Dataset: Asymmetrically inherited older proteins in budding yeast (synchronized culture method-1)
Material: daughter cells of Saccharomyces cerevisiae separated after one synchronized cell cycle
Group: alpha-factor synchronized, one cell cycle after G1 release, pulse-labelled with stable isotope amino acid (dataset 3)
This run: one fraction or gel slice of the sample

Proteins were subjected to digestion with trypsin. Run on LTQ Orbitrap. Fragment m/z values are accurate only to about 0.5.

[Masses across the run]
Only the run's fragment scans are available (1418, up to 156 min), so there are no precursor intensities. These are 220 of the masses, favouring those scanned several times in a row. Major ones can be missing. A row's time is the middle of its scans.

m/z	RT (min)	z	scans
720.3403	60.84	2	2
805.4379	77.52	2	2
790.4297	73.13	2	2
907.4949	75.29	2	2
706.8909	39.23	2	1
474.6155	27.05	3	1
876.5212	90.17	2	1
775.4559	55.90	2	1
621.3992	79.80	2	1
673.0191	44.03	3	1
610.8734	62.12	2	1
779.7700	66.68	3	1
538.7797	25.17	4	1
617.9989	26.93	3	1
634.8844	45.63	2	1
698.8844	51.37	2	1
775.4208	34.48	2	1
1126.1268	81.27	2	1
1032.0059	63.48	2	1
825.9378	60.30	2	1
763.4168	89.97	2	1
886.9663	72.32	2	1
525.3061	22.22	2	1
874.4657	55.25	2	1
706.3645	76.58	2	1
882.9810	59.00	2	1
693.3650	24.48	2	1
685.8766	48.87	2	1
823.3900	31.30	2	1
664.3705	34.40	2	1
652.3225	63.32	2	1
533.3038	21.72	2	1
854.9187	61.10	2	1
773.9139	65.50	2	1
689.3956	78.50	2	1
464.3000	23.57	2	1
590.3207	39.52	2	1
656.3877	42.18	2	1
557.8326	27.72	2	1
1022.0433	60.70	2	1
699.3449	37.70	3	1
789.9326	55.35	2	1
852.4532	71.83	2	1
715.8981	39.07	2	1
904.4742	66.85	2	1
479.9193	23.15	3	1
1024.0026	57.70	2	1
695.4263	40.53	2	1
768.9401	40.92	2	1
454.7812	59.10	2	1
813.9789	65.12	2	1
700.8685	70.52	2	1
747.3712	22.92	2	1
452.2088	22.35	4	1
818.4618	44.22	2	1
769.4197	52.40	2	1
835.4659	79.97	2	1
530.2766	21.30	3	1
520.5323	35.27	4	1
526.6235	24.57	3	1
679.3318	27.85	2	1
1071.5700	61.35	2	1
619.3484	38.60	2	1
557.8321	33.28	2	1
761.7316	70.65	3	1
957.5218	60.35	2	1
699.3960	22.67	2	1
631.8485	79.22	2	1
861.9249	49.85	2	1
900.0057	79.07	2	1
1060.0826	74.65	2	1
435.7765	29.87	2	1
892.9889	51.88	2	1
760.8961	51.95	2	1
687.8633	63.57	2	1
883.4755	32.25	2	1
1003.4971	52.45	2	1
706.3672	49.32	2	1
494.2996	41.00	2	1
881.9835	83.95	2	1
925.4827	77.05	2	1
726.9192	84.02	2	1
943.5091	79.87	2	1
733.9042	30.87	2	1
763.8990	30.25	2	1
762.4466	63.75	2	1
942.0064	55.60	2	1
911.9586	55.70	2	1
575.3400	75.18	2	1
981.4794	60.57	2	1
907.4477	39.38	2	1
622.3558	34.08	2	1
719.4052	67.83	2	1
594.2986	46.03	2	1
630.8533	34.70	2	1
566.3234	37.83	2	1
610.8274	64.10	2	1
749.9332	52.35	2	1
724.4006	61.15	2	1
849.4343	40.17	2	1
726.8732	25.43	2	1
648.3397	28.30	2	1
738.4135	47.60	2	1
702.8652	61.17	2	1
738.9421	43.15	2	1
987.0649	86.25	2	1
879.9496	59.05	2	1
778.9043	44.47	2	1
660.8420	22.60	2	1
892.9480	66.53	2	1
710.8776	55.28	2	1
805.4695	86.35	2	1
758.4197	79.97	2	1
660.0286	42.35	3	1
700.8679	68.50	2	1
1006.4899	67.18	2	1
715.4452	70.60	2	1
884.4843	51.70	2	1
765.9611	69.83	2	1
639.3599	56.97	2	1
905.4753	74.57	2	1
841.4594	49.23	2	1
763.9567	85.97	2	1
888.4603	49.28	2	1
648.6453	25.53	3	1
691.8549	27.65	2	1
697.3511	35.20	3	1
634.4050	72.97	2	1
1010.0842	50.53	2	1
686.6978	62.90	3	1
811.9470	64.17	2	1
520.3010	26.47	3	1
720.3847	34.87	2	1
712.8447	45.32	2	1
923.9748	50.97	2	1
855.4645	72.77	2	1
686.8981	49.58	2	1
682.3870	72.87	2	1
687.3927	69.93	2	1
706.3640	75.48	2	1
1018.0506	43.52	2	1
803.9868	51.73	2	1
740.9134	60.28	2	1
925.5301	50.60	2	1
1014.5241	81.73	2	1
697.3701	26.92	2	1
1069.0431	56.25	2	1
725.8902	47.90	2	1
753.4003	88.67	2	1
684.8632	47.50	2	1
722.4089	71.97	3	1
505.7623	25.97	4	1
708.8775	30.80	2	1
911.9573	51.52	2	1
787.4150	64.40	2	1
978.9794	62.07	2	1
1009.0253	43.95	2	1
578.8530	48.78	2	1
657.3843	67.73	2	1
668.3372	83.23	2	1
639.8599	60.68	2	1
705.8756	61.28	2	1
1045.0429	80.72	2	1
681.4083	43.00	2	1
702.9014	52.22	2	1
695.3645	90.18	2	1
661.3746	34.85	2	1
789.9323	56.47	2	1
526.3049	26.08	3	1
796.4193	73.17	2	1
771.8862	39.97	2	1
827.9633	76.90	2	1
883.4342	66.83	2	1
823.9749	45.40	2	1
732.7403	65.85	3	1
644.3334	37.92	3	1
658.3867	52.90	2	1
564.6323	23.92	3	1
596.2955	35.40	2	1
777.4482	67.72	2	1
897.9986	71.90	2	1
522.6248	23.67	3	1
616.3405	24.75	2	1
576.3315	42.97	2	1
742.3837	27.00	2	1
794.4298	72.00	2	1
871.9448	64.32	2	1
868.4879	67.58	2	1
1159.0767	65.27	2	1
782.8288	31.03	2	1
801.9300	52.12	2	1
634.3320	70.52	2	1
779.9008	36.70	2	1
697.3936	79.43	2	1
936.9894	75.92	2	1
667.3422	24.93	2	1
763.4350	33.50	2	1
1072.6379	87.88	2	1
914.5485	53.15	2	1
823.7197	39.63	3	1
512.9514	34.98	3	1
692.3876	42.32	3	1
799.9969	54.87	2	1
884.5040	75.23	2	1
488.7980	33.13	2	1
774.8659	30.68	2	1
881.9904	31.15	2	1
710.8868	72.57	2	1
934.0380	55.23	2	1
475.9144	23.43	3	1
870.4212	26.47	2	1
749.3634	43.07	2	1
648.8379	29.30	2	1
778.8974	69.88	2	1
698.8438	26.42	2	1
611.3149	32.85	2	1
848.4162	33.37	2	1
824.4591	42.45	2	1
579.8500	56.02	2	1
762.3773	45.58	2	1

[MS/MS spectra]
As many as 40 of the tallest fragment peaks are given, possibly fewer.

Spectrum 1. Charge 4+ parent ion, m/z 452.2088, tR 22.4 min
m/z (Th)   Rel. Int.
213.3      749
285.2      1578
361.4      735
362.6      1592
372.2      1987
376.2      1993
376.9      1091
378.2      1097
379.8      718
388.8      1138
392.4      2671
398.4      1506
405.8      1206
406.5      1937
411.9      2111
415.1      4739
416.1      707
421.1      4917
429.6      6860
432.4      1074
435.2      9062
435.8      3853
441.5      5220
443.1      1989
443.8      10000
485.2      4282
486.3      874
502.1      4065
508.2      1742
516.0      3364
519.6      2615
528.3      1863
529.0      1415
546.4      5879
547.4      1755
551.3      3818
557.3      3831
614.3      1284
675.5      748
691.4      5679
Peak annotations:
285.2 → b2
361.4 → y2
376.2 → b6(2+)
388.8 → y6(2+)
398.4 → y10(3+)
411.9 → b7(2+)
421.1 → b11(3+)
432.4 → y3
441.5 → y11(3+)
485.2 → b4
486.3 → b4+i
508.2 → y13(3+)
516.0 → b9(2+)
528.3 → y9(2+) or y4-H2O
546.4 → y4
547.4 → y4+i
557.3 → y14(3+) or b10-H2O(2+)
614.3 → b5
675.5 → y5
Peptide candidates:
- HFAEEHAAHTENAWR (0.99)
Source protein: DNA-binding protein RAP1 (RAP1, P11938)

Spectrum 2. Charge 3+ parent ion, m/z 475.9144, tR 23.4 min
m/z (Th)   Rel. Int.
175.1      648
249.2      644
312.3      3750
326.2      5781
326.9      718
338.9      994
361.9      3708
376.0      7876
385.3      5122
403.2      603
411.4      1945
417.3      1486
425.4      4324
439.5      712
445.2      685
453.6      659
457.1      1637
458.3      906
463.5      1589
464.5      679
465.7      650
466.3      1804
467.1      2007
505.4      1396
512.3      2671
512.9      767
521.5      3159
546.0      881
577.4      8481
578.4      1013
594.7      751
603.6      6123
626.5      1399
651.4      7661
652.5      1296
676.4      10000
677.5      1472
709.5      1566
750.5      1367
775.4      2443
Peak annotations:
175.1 → y1
326.2 → b5(2+)
338.9 → y5(2+)
376.0 → b6(2+)
385.3 → b3
417.3 → y3
425.4 → b7(2+)
457.1 → y7(2+)
505.4 → b8(2+)
512.3 → y8-H2O(2+)
521.5 → y8(2+)
577.4 → y4
578.4 → y4+i
626.5 → b10(2+)
651.4 → b5
652.5 → b5+i
676.4 → y5
677.5 → y5+i
750.5 → b6
775.4 → y6
Peptide candidates:
- IRDEHVVC[Carbamidomethyl]IER (0.99)
Source protein: Hydroxyacyl-thioester dehydratase type 2, mitochondrial (HTD2, P38790)

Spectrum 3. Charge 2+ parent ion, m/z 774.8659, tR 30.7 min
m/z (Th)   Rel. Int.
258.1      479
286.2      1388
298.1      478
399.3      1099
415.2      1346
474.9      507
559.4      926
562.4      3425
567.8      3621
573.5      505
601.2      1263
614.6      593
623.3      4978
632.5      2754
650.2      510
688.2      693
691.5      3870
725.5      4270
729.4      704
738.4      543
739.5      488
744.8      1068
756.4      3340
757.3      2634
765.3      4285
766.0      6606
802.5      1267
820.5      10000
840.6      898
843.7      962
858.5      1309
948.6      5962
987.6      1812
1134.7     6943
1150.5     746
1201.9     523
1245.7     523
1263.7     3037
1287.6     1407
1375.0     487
Peak annotations:
258.1 → a2
286.2 → b2
399.3 → y3
415.2 → b3
474.9 → y7(2+)
562.4 → y4
567.8 → y8(2+)
573.5 → a4
601.2 → b4
632.5 → y9(2+)
691.5 → y5
725.5 → y10(2+)
729.4 → b5
766.0 → precursor-H2O(2+)
802.5 → y6-H2O
820.5 → y6
840.6 → b6-H2O
858.5 → b6
948.6 → y7
987.6 → b7
1134.7 → y8
1150.5 → b8
1245.7 → y9-H2O
1263.7 → y9
1287.6 → b9
Peptide candidates:
- VWEWKEEYHSR (0.99)
Source protein: Valine--tRNA ligase, mitochondrial (VAS1, P07806)

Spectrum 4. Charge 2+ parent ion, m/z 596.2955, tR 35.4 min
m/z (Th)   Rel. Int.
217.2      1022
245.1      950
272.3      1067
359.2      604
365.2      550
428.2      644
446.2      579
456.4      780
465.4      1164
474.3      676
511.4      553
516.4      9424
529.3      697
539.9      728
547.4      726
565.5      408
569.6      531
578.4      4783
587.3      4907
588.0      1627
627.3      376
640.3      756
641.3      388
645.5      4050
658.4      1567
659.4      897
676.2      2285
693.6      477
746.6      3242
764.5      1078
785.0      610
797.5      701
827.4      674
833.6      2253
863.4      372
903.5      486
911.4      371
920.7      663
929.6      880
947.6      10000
Peak annotations:
217.2 → a2
245.1 → b2
272.3 → y2
359.2 → b3
428.2 → b4-H2O
446.2 → b4
465.4 → y8-H2O(2+)
474.3 → y8(2+)
516.4 → y4
529.3 → b5-H2O
539.9 → y9(2+)
547.4 → b5
587.3 → precursor-H2O(2+)
645.5 → y5
658.4 → b6-H2O
746.6 → y6
833.6 → y7
903.5 → b8-NH3
920.7 → b8
929.6 → y8-H2O
947.6 → y8
Peptide candidates:
- LMNSTEPFPR (0.99)
Source protein: Transaldolase (TAL1, P15019)

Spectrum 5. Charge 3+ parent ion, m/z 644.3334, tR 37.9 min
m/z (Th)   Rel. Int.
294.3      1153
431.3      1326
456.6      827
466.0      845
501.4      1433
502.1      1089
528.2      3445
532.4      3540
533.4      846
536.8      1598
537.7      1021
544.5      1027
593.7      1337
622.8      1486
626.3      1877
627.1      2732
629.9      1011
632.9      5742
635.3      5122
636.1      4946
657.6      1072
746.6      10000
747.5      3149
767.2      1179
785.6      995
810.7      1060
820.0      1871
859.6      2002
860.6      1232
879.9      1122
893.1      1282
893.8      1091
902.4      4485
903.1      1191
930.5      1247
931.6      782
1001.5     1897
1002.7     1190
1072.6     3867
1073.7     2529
Peak annotations:
294.3 → y2
431.3 → y3
466.0 → y8(2+)
501.4 → b9(2+)
532.4 → y4
533.4 → y4+i
536.8 → b10(2+)
593.7 → b11(2+)
746.6 → y6
747.5 → y6+i
767.2 → y13(2+)
785.6 → b7
810.7 → b15-H2O(2+)
859.6 → y7
860.6 → y7+i
893.1 → b16(2+) or y16-H2O(2+)
902.4 → y16(2+)
930.5 → y8
931.6 → y8+i
1001.5 → b9
1002.7 → b9+i
1072.6 → b10
1073.7 → b10+i
Peptide candidates:
- KGNVEEQTDALTITHFK (0.99)
Source protein: Reduced viability upon starvation protein 167 (RVS167, P39743)

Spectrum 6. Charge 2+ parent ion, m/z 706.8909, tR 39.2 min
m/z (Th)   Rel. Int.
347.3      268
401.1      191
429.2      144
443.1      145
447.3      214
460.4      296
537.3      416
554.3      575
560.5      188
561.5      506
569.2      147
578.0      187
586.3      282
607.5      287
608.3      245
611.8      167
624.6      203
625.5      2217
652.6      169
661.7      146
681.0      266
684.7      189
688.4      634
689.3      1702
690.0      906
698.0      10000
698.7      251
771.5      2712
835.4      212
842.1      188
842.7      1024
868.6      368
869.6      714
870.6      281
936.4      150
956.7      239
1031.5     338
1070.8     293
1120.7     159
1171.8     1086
Peak annotations:
347.3 → y3
460.4 → y4
554.3 → b5-NH3
561.5 → y5
624.6 → b6-H2O
625.5 → b6-NH3
698.0 → precursor-H2O(2+)
771.5 → y7
835.4 → b8-NH3
842.7 → y8
956.7 → y9
1070.8 → y10
1171.8 → y11
Peptide candidates:
- QITNNAPLTLAEK (0.99)
Source protein: Homocitrate dehydratase, mitochondrial (ACO2, P39533)

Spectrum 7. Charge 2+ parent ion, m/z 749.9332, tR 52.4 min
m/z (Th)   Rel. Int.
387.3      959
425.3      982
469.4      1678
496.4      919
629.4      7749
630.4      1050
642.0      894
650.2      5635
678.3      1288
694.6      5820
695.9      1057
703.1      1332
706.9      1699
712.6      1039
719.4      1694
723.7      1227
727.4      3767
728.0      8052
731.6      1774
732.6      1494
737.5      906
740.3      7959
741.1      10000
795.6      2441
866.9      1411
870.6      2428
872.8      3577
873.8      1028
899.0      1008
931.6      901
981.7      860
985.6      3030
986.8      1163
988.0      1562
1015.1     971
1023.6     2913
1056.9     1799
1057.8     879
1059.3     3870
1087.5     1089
Peak annotations:
387.3 → y3
425.3 → b6-H2O
496.4 → b7-H2O
629.4 → y5
630.4 → y5+i
650.2 → y13(2+)
706.9 → y14(2+)
737.5 → b9-H2O
741.1 → precursor-H2O(2+)
870.6 → b10
872.8 → y7
873.8 → y7+i
985.6 → y8
986.8 → y8+i
1056.9 → y9
1057.8 → y9+i
Peptide candidates:
- SLGGGAALKDIEIVR (0.99)
Source protein: Fatty acid synthase subunit alpha (FAS2, P19097)

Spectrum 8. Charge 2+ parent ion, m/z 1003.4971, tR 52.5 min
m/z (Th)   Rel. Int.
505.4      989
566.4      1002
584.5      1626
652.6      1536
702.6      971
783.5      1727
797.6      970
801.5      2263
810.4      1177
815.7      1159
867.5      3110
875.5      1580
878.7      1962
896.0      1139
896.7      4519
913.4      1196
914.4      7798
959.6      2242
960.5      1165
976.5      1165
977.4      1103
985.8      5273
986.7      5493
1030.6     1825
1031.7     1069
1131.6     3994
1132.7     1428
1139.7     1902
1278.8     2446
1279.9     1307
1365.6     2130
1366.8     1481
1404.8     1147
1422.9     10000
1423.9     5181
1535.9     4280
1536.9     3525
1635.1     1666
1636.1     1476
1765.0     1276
Peak annotations:
505.4 → y5
566.4 → b5-H2O or y11(2+)
584.5 → b5
652.6 → y6
810.4 → y8
815.7 → b16(2+)
867.5 → y9
875.5 → b8
959.6 → b9-NH3
960.5 → b9-NH3+i
976.5 → b9
1030.6 → y10
1031.7 → y10+i
1131.6 → y11
1132.7 → y11+i
1139.7 → b10
1278.8 → y12
1279.9 → y12+i
1365.6 → y13
1404.8 → y14-H2O
1422.9 → y14
1423.9 → y14+i
1535.9 → y15
1536.9 → y15+i
1635.1 → y16
1636.1 → y16+i
Peptide candidates:
- NKEVIGSFTYGSAFGATEK (0.99)
Source protein: Uncharacterized protein YMR315W (YMR315W, Q04869)

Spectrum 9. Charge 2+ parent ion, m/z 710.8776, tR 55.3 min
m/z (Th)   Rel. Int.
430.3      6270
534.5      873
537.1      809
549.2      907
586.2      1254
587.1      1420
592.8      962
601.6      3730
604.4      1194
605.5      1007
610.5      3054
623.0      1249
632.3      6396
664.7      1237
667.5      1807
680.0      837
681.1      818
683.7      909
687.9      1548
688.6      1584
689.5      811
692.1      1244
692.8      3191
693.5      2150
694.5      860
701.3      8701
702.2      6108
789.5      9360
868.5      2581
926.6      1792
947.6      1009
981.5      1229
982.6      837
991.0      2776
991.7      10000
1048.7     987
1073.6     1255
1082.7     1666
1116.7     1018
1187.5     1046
Peak annotations:
632.3 → y11(2+)
947.6 → y8 or b9
1048.7 → y9 or b10
Peptide candidates:
- TGTLTENVMTVVR (0.65)
Source protein: Calcium-transporting ATPase 2 (PMC1, P38929), if the peptide is right

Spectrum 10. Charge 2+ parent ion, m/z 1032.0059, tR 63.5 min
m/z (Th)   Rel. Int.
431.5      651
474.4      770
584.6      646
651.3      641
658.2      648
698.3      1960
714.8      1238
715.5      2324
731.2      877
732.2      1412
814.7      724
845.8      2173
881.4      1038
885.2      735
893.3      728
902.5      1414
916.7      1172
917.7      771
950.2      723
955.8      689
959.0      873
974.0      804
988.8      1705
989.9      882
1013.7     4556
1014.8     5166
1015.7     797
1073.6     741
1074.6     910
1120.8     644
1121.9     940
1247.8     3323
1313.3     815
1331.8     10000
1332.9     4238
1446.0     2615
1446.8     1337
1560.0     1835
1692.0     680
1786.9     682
Peak annotations:
474.4 → y4
584.6 → y5-H2O
715.5 → b7-NH3
732.2 → b7
845.8 → y7
955.8 → y8-H2O
974.0 → y8
1073.6 → b10-NH3
1120.8 → y9
1331.8 → y11
1332.9 → y11+i
1446.0 → y12
1446.8 → y12+i
1560.0 → y13
1786.9 → b16-NH3
Peptide candidates:
- MGIAMNNPNFQNEQTILK (0.99)
Source protein: Protein PAM1 (PAM1, P37304)

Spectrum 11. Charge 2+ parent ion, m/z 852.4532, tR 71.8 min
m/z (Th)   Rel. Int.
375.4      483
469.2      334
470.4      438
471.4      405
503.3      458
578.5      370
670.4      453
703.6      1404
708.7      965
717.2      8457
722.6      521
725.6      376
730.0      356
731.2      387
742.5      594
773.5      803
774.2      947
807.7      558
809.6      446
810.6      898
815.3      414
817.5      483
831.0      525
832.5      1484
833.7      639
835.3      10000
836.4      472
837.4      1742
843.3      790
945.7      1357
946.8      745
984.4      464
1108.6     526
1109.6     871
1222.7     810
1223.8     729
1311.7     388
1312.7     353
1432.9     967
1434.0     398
Peak annotations:
375.4 → y3
503.3 → y4
578.5 → b6-H2O
703.6 → y6
717.2 → y12(2+)
742.5 → b7-NH3
773.5 → y13(2+)
832.5 → y7
945.7 → y8
946.8 → y8+i
1108.6 → y9
1222.7 → y10
1223.8 → y10+i
1311.7 → b12-H2O
1432.9 → y12
1434.0 → y12+i
Peptide candidates:
- ASLPINYIESLQNNK (0.99)
Source protein: GPI transamidase component GPI17 (GPI17, Q04080)

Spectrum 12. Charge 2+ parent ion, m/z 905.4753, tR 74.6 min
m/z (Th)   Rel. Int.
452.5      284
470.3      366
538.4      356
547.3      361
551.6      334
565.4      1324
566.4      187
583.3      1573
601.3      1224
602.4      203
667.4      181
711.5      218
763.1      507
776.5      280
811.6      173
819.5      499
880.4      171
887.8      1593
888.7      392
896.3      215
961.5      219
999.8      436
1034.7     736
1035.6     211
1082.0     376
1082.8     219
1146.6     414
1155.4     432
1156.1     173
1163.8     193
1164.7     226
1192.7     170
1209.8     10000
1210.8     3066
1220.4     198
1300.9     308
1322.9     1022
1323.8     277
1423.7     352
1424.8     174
Peak annotations:
470.3 → b5-H2O
538.4 → y4
583.3 → b6-H2O
601.3 → b6
602.4 → b6+i
667.4 → y5
763.1 → y13(2+)
811.6 → b8
819.5 → y14(2+)
999.8 → y8
1209.8 → y10
1210.8 → y10+i
1322.9 → y11
1323.8 → y11+i
1423.7 → y12
1424.8 → y12+i
Peptide candidates:
- TAITTLPISNMEYLSR (0.99)
Source protein: Lysophosphatidic acid:oleoyl-CoA acyltransferase 1 (LOA1, Q06508)

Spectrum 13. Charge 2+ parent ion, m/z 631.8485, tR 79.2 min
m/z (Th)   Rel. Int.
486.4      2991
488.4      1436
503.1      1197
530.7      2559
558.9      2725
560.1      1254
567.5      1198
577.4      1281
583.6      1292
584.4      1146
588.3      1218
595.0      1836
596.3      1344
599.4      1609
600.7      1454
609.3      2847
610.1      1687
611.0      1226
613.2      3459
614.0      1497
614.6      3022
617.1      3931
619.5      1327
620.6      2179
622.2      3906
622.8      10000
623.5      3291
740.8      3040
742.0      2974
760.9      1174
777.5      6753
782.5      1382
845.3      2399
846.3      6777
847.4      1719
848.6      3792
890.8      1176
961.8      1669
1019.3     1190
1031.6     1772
Peak annotations:
486.4 → b5
622.8 → precursor-H2O(2+)
777.5 → y7
848.6 → y8
961.8 → y9
1031.6 → b10
Peptide candidates:
- MAVLAGDFLLGR (0.90)
Source protein: Hexaprenyl pyrophosphate synthase, mitochondrial (COQ1, P18900)

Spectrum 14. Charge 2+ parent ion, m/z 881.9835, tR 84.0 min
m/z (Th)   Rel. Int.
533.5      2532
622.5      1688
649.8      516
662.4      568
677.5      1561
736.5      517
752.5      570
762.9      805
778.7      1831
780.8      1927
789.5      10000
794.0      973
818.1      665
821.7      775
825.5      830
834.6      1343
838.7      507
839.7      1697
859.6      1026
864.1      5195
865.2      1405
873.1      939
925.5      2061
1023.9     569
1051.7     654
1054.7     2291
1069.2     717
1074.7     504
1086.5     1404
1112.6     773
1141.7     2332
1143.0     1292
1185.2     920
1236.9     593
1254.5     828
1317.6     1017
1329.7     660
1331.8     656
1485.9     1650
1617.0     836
Peak annotations:
533.5 → y5
622.5 → b6
677.5 → y7
778.7 → y8
780.8 → y15-H2O(2+)
789.5 → y15(2+)
821.7 → b8-NH3
838.7 → b8
873.1 → precursor-H2O(2+)
925.5 → y9
1054.7 → y10
1086.5 → b10
1141.7 → y11
1236.9 → y12-H2O
1254.5 → y12
1317.6 → b13
1485.9 → b15-H2O
1617.0 → b16
Peptide candidates:
- NAPLLLSEFTGSSSVLK (0.99)
Source protein: Trehalose synthase complex regulatory subunit TPS3 (TPS3, P38426)

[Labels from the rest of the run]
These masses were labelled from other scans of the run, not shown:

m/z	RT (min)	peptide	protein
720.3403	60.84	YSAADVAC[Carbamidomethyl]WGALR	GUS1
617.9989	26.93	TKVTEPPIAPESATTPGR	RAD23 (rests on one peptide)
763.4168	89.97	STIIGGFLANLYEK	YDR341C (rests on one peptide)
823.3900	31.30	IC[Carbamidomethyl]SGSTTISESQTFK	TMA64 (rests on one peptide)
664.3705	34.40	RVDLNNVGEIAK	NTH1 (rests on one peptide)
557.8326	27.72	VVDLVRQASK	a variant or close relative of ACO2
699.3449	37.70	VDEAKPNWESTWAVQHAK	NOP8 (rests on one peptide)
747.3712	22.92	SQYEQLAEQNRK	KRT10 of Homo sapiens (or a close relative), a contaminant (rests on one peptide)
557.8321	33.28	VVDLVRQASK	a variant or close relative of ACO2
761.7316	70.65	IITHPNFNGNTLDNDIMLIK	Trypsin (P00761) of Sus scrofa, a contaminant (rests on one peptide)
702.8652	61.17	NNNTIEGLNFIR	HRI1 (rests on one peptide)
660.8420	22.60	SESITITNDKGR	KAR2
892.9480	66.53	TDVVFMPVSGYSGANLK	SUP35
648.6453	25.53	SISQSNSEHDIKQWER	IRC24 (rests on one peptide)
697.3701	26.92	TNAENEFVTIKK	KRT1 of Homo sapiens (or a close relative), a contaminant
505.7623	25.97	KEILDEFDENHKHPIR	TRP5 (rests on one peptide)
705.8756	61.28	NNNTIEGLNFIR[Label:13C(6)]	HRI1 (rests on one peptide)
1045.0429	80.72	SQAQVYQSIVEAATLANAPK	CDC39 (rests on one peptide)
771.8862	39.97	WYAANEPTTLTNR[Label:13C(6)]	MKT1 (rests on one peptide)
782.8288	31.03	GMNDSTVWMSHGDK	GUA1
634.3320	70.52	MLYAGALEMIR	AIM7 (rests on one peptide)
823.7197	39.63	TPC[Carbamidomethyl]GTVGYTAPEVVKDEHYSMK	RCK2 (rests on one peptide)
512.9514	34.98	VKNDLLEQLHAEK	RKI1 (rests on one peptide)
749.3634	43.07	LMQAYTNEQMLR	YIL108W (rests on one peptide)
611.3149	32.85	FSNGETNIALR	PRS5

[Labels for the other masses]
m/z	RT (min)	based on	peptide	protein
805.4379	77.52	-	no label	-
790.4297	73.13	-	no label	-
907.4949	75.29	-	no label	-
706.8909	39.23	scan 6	QITNNAPLTLAEK	ACO2
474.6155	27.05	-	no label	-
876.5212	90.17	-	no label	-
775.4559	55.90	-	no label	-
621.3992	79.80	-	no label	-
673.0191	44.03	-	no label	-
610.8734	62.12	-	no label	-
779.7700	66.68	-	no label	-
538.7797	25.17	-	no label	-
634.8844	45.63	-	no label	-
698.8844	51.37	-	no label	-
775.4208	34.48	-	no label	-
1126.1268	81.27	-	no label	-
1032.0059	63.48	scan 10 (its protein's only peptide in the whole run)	MGIAMNNPNFQNEQTILK	PAM1 (rests on one peptide)
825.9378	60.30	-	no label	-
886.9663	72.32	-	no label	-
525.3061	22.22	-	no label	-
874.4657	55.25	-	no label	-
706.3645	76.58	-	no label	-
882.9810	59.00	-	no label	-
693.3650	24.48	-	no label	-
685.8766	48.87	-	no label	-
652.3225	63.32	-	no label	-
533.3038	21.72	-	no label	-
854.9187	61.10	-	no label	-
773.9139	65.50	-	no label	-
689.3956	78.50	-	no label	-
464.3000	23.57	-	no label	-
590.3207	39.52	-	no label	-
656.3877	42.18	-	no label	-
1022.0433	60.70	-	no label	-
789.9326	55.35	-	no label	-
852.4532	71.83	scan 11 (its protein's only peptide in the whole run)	ASLPINYIESLQNNK	GPI17 (rests on one peptide)
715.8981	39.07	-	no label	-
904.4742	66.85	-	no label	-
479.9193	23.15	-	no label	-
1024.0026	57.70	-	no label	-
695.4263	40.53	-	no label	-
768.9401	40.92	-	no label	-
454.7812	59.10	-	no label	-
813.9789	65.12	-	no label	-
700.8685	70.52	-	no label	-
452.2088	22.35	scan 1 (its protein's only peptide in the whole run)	HFAEEHAAHTENAWR	RAP1 (rests on one peptide)
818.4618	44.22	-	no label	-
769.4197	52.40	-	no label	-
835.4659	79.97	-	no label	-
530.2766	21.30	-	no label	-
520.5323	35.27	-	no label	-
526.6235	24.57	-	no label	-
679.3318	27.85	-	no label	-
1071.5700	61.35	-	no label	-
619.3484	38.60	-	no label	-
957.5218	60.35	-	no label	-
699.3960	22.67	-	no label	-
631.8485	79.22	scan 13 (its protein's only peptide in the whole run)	MAVLAGDFLLGR	COQ1 (rests on one peptide)
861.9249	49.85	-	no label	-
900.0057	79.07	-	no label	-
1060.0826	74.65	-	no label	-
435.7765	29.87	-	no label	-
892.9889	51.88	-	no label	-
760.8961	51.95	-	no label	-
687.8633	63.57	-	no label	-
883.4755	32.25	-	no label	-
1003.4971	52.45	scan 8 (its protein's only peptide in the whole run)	NKEVIGSFTYGSAFGATEK	YMR315W (rests on one peptide)
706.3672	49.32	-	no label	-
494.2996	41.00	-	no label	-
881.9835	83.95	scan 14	NAPLLLSEFTGSSSVLK	TPS3
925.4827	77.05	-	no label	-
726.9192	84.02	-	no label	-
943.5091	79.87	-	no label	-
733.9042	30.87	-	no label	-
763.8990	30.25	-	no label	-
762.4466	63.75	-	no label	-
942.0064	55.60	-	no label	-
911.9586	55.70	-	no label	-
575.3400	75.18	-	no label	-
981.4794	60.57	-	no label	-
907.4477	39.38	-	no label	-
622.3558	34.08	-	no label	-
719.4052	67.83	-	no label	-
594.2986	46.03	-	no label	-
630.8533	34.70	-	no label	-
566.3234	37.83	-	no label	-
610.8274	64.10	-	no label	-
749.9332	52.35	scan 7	SLGGGAALKDIEIVR	FAS2
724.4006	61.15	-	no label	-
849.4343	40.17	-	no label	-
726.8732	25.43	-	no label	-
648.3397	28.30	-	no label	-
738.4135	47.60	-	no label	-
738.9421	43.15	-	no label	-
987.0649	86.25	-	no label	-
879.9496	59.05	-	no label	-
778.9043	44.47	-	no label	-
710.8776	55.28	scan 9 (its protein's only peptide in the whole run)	TGTLTENVMTVVR (uncertain)	PMC1, if the peptide is right (rests on one peptide)
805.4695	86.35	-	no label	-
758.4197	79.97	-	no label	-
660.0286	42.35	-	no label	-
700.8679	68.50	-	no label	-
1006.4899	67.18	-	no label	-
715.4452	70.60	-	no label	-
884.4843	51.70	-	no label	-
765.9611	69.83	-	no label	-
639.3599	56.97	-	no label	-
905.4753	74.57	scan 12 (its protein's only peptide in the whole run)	TAITTLPISNMEYLSR	LOA1 (rests on one peptide)
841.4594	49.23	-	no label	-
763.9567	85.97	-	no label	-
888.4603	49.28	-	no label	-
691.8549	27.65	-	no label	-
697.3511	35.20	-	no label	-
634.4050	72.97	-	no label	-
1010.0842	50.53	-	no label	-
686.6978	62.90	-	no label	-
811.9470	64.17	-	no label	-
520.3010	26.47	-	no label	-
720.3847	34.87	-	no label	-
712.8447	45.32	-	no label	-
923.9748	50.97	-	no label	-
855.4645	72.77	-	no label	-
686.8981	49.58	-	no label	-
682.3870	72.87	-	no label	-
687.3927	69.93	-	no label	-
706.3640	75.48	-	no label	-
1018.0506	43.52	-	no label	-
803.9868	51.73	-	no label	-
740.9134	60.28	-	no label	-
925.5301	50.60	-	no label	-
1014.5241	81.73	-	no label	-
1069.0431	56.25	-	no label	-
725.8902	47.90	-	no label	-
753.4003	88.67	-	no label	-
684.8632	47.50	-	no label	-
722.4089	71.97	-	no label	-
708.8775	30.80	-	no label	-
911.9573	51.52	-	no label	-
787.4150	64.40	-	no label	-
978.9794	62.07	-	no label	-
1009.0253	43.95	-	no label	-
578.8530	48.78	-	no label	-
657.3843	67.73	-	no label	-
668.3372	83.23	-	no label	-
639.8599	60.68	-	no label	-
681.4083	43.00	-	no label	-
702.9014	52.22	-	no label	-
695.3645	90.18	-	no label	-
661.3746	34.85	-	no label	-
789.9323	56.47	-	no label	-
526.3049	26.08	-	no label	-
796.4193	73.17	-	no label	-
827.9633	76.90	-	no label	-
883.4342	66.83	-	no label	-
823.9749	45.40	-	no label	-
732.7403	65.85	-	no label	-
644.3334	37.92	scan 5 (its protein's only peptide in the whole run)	KGNVEEQTDALTITHFK	RVS167 (rests on one peptide)
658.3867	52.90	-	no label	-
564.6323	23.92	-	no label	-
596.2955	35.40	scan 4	LMNSTEPFPR	TAL1
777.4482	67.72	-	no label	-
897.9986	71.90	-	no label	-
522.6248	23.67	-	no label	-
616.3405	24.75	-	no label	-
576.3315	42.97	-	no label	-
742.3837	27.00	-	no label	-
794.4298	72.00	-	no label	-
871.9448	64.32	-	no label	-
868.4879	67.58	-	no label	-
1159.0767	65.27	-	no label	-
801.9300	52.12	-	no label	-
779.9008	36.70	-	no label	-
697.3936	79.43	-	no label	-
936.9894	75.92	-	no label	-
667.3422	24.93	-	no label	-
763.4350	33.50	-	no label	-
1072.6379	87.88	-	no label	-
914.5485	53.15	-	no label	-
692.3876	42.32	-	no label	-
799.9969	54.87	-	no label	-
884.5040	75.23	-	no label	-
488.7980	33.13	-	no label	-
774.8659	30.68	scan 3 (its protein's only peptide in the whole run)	VWEWKEEYHSR	VAS1 (rests on one peptide)
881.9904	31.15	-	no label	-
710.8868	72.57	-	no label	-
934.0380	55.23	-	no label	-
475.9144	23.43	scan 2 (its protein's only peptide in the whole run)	IRDEHVVC[Carbamidomethyl]IER	HTD2 (rests on one peptide)
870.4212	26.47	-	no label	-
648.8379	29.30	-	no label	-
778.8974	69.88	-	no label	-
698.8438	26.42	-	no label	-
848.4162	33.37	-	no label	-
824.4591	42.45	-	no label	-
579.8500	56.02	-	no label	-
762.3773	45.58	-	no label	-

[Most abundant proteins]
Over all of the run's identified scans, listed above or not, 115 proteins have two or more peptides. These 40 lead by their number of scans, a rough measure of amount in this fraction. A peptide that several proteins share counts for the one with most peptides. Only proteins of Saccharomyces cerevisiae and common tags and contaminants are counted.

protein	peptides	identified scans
Phosphoglycerate kinase (PGK1, P00560)	3	55
Pyruvate kinase 1 (CDC19, P00549)	5	33
Enolase 2 (ENO2, P00925)	3	32
Large ribosomal subunit protein uL22A (RPL17A, P05740)	2	29
Ribosome-associated molecular chaperone SSB2 (SSB2, P40150)	4	18
Glucose-6-phosphate isomerase (PGI1, P12709)	4	17
Heat shock protein SSA1 (SSA1, P10591)	5	16
Glycerol-3-phosphate dehydrogenase [NAD(+)] 1 (GPD1, Q00055)	2	14
ATP-dependent molecular chaperone HSC82 (HSC82, P15108) (or a close relative)	2	10
Large ribosomal subunit protein uL29A (RPL35A, P0CX84)	3	9
Large ribosomal subunit protein eL8A (RPL8A, P17076) (or a close relative)	2	9
Fatty acid synthase subunit alpha (FAS2, P19097)	7	8
Magnesium-activated aldehyde dehydrogenase, cytosolic (ALD6, P54115)	6	8
Elongation factor 2 (EFT1, P32324)	5	7
ATP synthase subunit beta, mitochondrial (ATP2, P00830)	5	7
Ketol-acid reductoisomerase, mitochondrial (ILV5, P06168)	4	7
Endoplasmic reticulum chaperone BiP (KAR2, P16474)	6	6
Cystathionine beta-synthase (CYS4, P32582)	5	6
Hexokinase-2 (HXK2, P04807)	5	6
Elongation factor 1-alpha (TEF1, P02994)	4	6
Fructose-bisphosphate aldolase (FBA1, P14540)	4	6
Pyruvate decarboxylase isozyme 1 (PDC1, P06169)	4	6
3-isopropylmalate dehydratase (LEU1, P07264)	5	5
ATP-dependent 6-phosphofructokinase subunit alpha (PFK1, P16861)	5	5
Fatty acid synthase subunit beta (FAS1, P07149)	5	5
ATP-dependent 6-phosphofructokinase subunit beta (PFK2, P16862)	4	5
Keratin, type II cytoskeletal 1 (KRT1, P04264, Homo sapiens), a common contaminant	4	5
Large ribosomal subunit protein uL14A (RPL23A, P0CX41)	2	5
Lysine--tRNA ligase, cytoplasmic (KRS1, P15180)	4	4
Transaldolase (TAL1, P15019)	4	4
Leucine--tRNA ligase, cytoplasmic (CDC60, P26637)	4	4
Import motor subunit, mitochondrial (SSC1, P0CS90)	4	4
Phosphatidylinositol-3-phosphatase SAC1 (SAC1, P32368)	3	4
Peroxiredoxin AHP1 (AHP1, P38013)	3	4
Heat shock protein 104 (HSP104, P31539)	3	4
Heat shock protein homolog SSE1 (SSE1, P32589)	3	4
Alcohol dehydrogenase 1 (ADH1, P00330)	3	4
Glutamate--tRNA ligase, cytoplasmic (GUS1, P46655)	3	4
Homocitrate dehydratase, mitochondrial (ACO2, P39533)	2	4
Large ribosomal subunit protein eL15A (RPL15A, P05748) (or a close relative)	2	4